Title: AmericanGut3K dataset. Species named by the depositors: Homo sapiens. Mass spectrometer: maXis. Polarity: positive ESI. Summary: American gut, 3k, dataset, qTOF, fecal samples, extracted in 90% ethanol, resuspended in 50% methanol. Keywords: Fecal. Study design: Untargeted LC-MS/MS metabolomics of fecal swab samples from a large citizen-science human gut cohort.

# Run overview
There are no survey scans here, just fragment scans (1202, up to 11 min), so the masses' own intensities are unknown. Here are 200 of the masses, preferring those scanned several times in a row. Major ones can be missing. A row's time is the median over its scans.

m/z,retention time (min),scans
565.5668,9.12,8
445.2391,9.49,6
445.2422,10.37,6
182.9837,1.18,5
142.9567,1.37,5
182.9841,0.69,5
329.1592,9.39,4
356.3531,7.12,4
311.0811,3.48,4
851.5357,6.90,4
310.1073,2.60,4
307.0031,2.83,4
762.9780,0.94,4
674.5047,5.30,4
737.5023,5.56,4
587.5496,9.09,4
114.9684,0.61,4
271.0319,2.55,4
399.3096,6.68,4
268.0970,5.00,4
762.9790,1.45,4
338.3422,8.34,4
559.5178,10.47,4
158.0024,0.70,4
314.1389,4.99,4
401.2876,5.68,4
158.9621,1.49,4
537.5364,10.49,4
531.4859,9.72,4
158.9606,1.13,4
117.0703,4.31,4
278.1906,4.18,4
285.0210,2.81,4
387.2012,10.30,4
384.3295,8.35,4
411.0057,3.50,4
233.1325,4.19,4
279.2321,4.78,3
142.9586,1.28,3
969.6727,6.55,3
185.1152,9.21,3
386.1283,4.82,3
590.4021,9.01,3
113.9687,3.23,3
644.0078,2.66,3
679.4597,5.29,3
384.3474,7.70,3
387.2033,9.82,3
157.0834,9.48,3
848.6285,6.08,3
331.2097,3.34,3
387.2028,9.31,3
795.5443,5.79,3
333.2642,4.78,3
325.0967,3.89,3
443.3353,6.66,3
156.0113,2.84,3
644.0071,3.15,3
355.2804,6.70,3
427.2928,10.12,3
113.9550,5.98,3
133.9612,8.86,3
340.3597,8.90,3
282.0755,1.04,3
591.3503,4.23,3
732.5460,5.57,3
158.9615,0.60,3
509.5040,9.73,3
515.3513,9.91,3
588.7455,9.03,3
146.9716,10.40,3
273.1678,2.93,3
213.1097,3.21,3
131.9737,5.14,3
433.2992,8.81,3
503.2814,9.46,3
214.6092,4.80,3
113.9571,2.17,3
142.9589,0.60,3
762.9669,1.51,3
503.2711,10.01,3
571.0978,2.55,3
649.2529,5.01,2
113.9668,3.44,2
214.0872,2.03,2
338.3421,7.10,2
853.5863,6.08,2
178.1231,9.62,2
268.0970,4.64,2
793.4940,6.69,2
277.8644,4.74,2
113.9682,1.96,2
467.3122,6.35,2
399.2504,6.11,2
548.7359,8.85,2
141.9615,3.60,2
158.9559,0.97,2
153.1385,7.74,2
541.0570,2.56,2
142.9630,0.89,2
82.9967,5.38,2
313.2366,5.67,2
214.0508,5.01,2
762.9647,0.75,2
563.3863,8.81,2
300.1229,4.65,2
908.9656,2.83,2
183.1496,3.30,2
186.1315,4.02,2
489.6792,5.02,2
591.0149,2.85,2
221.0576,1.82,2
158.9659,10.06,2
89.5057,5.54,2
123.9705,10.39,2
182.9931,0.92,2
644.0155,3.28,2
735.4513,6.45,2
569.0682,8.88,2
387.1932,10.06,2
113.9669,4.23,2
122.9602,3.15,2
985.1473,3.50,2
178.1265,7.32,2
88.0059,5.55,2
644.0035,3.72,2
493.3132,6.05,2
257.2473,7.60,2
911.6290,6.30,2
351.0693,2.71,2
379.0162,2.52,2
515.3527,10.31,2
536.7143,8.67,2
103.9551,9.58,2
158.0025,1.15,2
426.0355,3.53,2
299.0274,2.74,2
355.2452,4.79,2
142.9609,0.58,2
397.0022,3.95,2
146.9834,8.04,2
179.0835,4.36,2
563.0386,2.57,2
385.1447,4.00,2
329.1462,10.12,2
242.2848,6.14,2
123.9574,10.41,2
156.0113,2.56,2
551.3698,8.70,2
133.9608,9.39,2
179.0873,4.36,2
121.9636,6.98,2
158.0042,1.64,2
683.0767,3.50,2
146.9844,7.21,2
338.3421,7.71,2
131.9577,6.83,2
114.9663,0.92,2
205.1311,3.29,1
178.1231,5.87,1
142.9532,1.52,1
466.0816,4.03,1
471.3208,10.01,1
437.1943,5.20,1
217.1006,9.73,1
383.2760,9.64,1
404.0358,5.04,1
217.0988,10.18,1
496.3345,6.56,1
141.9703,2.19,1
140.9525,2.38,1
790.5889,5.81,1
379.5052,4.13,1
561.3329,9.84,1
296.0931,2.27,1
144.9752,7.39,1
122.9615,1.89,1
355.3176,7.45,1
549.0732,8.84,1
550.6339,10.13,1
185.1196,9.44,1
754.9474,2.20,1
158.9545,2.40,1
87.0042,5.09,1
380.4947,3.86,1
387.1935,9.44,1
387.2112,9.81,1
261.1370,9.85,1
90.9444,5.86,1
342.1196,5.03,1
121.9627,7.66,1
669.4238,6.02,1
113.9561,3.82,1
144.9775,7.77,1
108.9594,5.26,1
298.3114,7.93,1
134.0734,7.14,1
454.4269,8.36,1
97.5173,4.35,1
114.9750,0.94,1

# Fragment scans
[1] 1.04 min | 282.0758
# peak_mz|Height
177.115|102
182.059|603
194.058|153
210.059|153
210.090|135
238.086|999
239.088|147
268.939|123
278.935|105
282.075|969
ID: Likely formula C16H11NO4 ([M+H]+, ion C16H12NO4+). Estimated probability 0.77.
Peak formulas, by exact mass:
  182.059 C12H8NO+
  194.058 C13H8NO+ (loss of C3H4O3)
  210.090 C14H12NO+ (loss of C2O3)
  238.086 C15H12NO2+ (loss of CO2)
  282.075 C16H12NO4+ precursor

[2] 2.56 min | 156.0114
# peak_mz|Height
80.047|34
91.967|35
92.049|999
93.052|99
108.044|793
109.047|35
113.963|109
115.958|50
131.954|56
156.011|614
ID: [M+H-H2O]+ of C6H7NO3S, probably Sulfanilic acid, Nc1ccc(S(=O)(=O)O)cc1. A better scan would help confirm this. Estimated probability 0.72.
Possible structures for C6H7NO3S [M+H-H2O]+ (probability):
  72% Sulfanilic acid, Nc1ccc(S(=O)(=O)O)cc1
  3% Aniline-2-sulfonic acid, Nc1ccccc1S(=O)(=O)O
  25% not listed
Peak formulas, by exact mass:
  92.049 C6H6N+ (loss of O2S)
  108.044 C6H6NO+ (loss of OS)
  156.011 C6H6NO2S+ precursor

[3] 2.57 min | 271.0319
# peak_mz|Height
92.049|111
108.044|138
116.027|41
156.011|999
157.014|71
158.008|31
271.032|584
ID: [M+H]+ of sulfamethizole (C9H10N4O2S2); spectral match. Cc1nnc(NS(=O)(=O)c2ccc(N)cc2)s1 Isomers are not excluded. Class: Benzenoids / Benzene and substituted derivatives.
Peak formulas, by exact mass:
  92.049 C6H6N+
  108.044 C6H6NO+
  116.027 C3H6N3S+
  156.011 C6H6NO2S+
  158.008 C6H8NS2+
  271.032 C9H11N4O2S2+ precursor

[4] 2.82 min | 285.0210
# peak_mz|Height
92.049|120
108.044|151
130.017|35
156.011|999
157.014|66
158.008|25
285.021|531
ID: Best structure, with high confidence: Sulfachloropyridazine, Nc1ccc(S(=O)(=O)Nc2ccc(Cl)nn2)cc1 (C10H9ClN4O2S, [M+H]+). Estimated probability 0.91. Likely class: Benzene and substituted derivatives.
Possible structures for C10H9ClN4O2S [M+H]+ (probability):
  91% Sulfachloropyridazine, Nc1ccc(S(=O)(=O)Nc2ccc(Cl)nn2)cc1
  4% Sulfaclozine, Nc1ccc(S(=O)(=O)Nc2cncc(Cl)n2)cc1
  5% not listed
Peak formulas, by exact mass:
  92.049 C6H6N+
  108.044 C6H6NO+
  156.011 C6H6NO2S+
  285.021 C10H10ClN4O2S+ precursor

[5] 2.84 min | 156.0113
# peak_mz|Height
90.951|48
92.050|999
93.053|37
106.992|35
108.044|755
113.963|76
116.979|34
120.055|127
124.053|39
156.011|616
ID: [M+H-H2O]+ of C6H7NO3S, probably Sulfanilic acid, Nc1ccc(S(=O)(=O)O)cc1. Estimated probability 0.84.
Possible structures for C6H7NO3S [M+H-H2O]+ (probability):
  84% Sulfanilic acid, Nc1ccc(S(=O)(=O)O)cc1
  16% not listed
Peak formulas, by exact mass:
  92.050 C6H6N+ (loss of O2S)
  108.044 C6H6NO+ (loss of OS)
  113.963 C3NO2S+ (loss of C3H6)
  156.011 C6H6NO2S+ precursor

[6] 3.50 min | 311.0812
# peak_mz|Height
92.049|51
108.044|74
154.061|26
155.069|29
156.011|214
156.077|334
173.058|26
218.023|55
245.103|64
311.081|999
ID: Level 2: Sulfadimethoxine | C12H14N4O4S | [M+H]+ | COc1cc(NS(=O)(=O)c2ccc(N)cc2)nc(OC)n1 Alternative with the same formula: Sulfadoxine (COc1ncnc(NS(=O)(=O)c2ccc(N)cc2)c1OC). Class: Benzenoids / Benzene and substituted derivatives.
Peak formulas, by exact mass:
  92.049 C6H6N+
  108.044 C6H6NO+
  154.061 C6H8N3O2+
  156.011 C6H6NO2S+
  156.077 C6H10N3O2+
  218.023 C6H8N3O4S+ (loss of C6H7N)
  245.103 C12H13N4O2+ (loss of H2O2S)
  311.081 C12H15N4O4S+ precursor

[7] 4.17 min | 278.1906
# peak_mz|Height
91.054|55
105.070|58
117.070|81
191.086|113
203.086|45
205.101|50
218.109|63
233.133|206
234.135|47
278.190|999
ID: Neutral formula C20H23N ([M+H]+); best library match Amitriptyline, SMILES CN(C)CCC=C1c2ccccc2CCc2ccccc21. (Dibenzocycloheptenes).
Peak formulas, by exact mass:
  91.054 C7H7+ benzyl/tropylium
  105.070 C8H9+
  117.070 C9H9+
  191.086 C15H11+ (loss of C5H13N)
  205.101 C16H13+ (loss of C4H11N)
  218.109 C17H14+•
  233.133 C18H17+ (loss of C2H7N)
  278.190 C20H24N+ precursor

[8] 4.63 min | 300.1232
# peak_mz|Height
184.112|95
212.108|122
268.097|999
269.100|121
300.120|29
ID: Likely formula C17H17NO4 ([M+H]+, ion C17H18NO4+). Estimated probability 1.00. Likely class: Coumarins and derivatives.
Possible structures for C17H17NO4 [M+H]+ (probability):
  20% COC(=O)c1cc2cc3c4c(c2oc1=O)CCCN4CCC3 (in silico)
  80% not listed
Peak formulas, by exact mass:
  184.112 C13H14N+
  212.108 C14H14NO+ (loss of C3H4O3)
  268.097 C16H14NO3+ (loss of CH4O)
  300.120 C17H18NO4+ precursor

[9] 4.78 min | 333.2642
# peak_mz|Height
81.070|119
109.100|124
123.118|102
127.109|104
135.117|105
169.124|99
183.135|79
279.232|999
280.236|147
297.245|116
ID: Likely formula C18H36O5 ([M+H]+, ion C18H37O5+). A better scan would help confirm this. Estimated probability 0.76.
Possible structures for C18H36O5 [M+H]+ (probability):
  13% Isophloionolic acid, O=C(O)CCCCCCCC(O)C(O)CCCCCCCCO
  5% 9,10,13-trihydroxystearic acid, CCCCCC(O)CCC(O)C(O)CCCCCCCC(=O)O
  4% 9,10,12-trihydroxyoctadecanoic acid, CCCCCCC(O)CC(O)C(O)CCCCCCCC(=O)O
  78% not listed
Peak formulas, by exact mass:
  81.070 C6H9+
  135.117 C10H15+
  279.232 C18H31O2+ (loss of 3 H2O)

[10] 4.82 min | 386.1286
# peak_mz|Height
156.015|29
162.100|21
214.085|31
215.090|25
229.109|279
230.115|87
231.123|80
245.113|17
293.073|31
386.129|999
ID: Likely formula C18H19N5O3S ([M+H]+, ion C18H20N5O3S+). Estimated probability 0.96.
Peak formulas, by exact mass:
  229.109 C14H15NO2+•
  231.123 C12H15N4O+
  293.073 C17H13N2OS+ (loss of CH7N3O2)
  386.129 C18H20N5O3S+ precursor

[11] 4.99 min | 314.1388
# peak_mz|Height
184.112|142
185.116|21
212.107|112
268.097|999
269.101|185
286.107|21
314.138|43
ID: [M+H]+ of C18H19NO4, probably Coumarin 314, CCOC(=O)c1cc2cc3c4c(c2oc1=O)CCCN4CCC3. Estimated probability 0.89. Likely class: Coumarins and derivatives.
Possible structures for C18H19NO4 [M+H]+ (probability):
  89% Coumarin 314, CCOC(=O)c1cc2cc3c4c(c2oc1=O)CCCN4CCC3
  11% not listed
Peak formulas, by exact mass:
  184.112 C13H14N+
  212.107 C14H14NO+
  268.097 C16H14NO3+ (loss of C2H6O)
  314.138 C18H20NO4+ precursor

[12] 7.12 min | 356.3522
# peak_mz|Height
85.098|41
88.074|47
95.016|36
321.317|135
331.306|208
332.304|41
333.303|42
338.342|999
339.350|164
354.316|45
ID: Likely formula C22H45NO2 ([M+H]+, ion C22H46NO2+). Estimated probability 0.92.
Peak formulas, by exact mass:
  338.342 C22H44NO+ (loss of H2O)

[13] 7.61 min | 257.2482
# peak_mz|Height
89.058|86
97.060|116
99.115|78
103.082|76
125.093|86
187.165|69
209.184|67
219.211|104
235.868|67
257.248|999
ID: Likely formula C16H32O2 ([M+H]+, ion C16H33O2+).

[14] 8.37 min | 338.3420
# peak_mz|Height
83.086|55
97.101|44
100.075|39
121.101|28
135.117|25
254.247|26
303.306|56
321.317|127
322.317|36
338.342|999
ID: FA 22:1 amide, C22H43NO, [M+H]+ (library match). Class: fatty acid amide.
Peak formulas, by exact mass:
  83.086 C6H11+
  97.101 C7H13+
  100.075 C5H10NO+
  121.101 C9H13+
  135.117 C10H15+
  254.247 C16H32NO+ (loss of C6H12)
  303.306 C22H39+ (loss of H2O + NH3)
  321.317 C22H41O+ (loss of NH3)
  338.342 C22H44NO+ precursor

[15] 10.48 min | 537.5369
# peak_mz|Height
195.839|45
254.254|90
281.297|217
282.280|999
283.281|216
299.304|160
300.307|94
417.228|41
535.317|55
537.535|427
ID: Likely formula C34H68N2O2 ([M+H]+, ion C34H69N2O2+). A better scan would help confirm this. Estimated probability 0.91.
Possible structures for C34H68N2O2 [M+H]+ (probability):
  45% N-[2-(hexadecanoylamino)ethyl]hexadecanamide, CCCCCCCCCCCCCCCC(=O)NCCNC(=O)CCCCCCCCCCCCCCC
  55% not listed
Peak formulas, by exact mass:
  282.280 C18H36NO+
  299.304 C18H39N2O+
  537.535 C34H69N2O2+ precursor

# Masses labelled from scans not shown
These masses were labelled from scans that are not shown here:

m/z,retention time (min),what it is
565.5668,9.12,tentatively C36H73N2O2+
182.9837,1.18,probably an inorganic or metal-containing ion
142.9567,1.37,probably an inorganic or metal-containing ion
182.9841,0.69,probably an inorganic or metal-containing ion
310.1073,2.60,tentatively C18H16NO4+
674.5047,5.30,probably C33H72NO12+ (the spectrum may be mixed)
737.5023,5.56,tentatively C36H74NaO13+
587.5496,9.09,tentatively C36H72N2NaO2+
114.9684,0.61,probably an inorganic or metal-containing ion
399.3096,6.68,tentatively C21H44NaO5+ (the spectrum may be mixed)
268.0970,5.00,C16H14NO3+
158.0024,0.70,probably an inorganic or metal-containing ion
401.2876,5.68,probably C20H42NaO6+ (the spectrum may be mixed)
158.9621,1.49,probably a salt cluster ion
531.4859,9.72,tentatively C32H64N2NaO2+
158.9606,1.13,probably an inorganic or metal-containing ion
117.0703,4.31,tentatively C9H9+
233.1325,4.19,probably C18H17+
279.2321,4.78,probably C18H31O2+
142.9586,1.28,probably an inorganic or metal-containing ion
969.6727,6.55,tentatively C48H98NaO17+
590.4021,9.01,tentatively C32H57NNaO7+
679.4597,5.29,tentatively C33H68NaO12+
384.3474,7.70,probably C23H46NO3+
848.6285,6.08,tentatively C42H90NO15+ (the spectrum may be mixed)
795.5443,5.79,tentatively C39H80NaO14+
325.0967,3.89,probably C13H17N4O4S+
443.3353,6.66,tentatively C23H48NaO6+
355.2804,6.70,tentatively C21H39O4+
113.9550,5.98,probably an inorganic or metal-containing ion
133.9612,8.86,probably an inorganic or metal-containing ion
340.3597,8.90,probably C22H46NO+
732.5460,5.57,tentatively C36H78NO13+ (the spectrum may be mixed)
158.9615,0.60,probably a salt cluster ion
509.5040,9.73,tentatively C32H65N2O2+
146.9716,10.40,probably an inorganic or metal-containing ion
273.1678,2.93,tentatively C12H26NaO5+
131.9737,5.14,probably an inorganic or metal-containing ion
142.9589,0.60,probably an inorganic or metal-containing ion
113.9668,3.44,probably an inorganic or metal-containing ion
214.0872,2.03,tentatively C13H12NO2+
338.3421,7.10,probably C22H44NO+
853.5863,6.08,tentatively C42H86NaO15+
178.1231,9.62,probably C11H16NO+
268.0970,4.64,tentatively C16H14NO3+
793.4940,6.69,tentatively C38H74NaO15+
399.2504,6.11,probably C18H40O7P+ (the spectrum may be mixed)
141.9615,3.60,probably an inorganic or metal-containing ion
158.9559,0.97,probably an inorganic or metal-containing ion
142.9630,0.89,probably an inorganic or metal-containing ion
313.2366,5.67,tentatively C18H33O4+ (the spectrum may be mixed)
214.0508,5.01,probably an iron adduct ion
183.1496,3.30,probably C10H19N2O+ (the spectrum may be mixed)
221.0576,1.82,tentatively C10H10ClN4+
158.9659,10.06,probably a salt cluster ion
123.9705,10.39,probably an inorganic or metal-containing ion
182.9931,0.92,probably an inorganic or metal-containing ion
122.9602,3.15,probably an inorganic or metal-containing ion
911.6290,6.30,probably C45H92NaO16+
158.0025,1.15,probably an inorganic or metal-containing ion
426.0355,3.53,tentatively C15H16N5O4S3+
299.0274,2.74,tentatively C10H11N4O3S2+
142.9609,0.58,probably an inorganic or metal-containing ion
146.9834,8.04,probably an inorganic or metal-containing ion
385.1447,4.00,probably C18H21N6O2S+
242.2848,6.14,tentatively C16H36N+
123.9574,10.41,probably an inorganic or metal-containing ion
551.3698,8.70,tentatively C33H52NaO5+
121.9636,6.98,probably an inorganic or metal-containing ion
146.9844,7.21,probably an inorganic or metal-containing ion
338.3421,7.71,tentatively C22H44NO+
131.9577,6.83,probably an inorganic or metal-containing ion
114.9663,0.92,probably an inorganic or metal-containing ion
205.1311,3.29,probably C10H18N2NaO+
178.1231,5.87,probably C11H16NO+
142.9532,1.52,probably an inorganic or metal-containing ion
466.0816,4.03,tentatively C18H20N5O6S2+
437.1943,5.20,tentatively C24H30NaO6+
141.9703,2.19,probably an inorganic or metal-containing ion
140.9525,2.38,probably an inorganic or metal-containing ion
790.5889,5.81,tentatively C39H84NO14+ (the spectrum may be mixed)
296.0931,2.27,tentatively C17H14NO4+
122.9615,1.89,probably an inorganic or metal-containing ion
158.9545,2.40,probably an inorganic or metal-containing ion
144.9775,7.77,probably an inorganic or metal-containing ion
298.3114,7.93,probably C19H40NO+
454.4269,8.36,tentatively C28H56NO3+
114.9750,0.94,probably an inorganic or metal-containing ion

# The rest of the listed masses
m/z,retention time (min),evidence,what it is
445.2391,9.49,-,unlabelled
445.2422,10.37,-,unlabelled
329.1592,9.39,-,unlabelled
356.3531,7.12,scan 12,probably C22H45NO2 [M+H]+
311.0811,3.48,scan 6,"putatively Sulfadimethoxine or an isomer, C12H14N4O4S [M+H]+, often an added standard"
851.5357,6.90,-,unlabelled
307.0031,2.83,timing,"probably [M+Na]+ of the molecule that gives 285.0210 (Sulfachloropyridazine), often an added standard"
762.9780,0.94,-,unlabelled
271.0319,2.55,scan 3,"putatively sulfamethizole, C9H10N4O2S2 [M+H]+, often an added standard"
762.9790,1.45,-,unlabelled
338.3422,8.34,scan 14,"putatively FA 22:1 amide, C22H43NO [M+H]+, usually a lab contaminant"
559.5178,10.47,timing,probably [M+Na]+ of the molecule that gives 537.5364 (C34H68N2O2)
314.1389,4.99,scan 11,"likely Coumarin 314, C18H19NO4 [M+H]+, usually a lab contaminant"
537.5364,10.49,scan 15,probably C34H68N2O2 [M+H]+
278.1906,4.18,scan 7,"putatively Amitriptyline, C20H23N [M+H]+"
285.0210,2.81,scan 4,"Sulfachloropyridazine, C10H9ClN4O2S [M+H]+, often an added standard"
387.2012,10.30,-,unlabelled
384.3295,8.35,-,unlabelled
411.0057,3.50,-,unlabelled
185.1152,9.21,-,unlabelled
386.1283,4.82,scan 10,probably C18H19N5O3S [M+H]+
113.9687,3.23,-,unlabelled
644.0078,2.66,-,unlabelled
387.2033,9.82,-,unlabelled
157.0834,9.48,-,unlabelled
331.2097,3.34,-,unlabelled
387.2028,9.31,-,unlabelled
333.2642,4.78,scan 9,probably C18H36O5 [M+H]+
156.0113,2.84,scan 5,"likely Sulfanilic acid, C6H7NO3S [M+H-H2O]+, usually a lab contaminant"
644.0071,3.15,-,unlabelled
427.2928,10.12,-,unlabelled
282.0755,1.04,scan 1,probably C16H11NO4 [M+H]+
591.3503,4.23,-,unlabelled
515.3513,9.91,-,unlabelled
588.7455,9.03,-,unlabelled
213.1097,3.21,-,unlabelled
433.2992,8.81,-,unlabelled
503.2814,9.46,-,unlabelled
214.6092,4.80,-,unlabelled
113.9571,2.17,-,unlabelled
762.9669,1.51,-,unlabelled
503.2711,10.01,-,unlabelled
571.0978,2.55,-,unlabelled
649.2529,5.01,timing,"probably [2M+Na]+ of the molecule that gives 314.1389 (likely Coumarin 314), usually a lab contaminant"
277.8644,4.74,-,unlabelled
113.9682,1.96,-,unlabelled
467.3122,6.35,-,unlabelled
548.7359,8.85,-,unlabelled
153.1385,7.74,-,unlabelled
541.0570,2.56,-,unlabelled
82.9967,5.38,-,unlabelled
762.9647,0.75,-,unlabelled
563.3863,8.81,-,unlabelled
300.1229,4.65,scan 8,probably C17H17NO4 [M+H]+
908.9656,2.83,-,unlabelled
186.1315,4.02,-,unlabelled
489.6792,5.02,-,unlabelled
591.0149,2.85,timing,"probably [2M+Na]+ of the molecule that gives 285.0210 (Sulfachloropyridazine), often an added standard"
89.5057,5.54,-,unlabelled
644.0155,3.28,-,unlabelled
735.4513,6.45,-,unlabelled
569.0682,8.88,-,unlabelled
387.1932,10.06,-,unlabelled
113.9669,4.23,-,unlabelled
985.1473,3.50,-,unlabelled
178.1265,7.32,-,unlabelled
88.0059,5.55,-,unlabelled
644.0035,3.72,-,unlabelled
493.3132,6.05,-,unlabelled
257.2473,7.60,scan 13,probably C16H32O2 [M+H]+
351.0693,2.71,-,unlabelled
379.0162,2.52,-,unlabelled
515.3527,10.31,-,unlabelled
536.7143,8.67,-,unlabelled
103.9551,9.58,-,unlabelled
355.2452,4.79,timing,probably [M+Na]+ of the molecule that gives 333.2642 (C18H36O5)
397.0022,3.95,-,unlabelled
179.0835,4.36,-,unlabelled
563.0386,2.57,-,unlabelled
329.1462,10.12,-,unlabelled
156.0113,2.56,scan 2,"likely Sulfanilic acid, C6H7NO3S [M+H-H2O]+, usually a lab contaminant"
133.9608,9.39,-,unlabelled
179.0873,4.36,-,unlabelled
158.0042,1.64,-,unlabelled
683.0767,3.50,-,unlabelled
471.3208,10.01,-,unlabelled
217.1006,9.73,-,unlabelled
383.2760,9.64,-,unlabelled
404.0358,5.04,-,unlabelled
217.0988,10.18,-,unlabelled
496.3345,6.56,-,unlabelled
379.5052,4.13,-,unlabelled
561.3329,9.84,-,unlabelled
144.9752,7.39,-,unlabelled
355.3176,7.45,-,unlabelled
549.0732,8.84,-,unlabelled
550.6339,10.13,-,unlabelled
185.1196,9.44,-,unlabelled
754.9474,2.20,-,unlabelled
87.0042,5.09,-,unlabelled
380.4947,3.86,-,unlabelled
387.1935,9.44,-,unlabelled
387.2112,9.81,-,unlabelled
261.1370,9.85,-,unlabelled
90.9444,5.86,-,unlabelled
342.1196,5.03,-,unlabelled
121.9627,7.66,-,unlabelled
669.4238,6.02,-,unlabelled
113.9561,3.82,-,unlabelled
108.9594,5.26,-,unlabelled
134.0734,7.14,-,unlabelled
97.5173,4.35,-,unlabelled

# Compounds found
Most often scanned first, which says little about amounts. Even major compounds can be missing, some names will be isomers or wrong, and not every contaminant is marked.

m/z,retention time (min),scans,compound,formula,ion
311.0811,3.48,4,"putatively Sulfadimethoxine or an isomer, often an added standard",C12H14N4O4S,[M+H]+
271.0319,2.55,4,"putatively sulfamethizole, often an added standard",C9H10N4O2S2,[M+H]+
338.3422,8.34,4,"putatively FA 22:1 amide, usually a lab contaminant",C22H43NO,[M+H]+
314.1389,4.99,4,"likely Coumarin 314, usually a lab contaminant",C18H19NO4,[M+H]+
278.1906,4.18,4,putatively Amitriptyline,C20H23N,[M+H]+
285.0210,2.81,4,"Sulfachloropyridazine, often an added standard",C10H9ClN4O2S,[M+H]+
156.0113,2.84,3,"likely Sulfanilic acid, usually a lab contaminant",C6H7NO3S,[M+H-H2O]+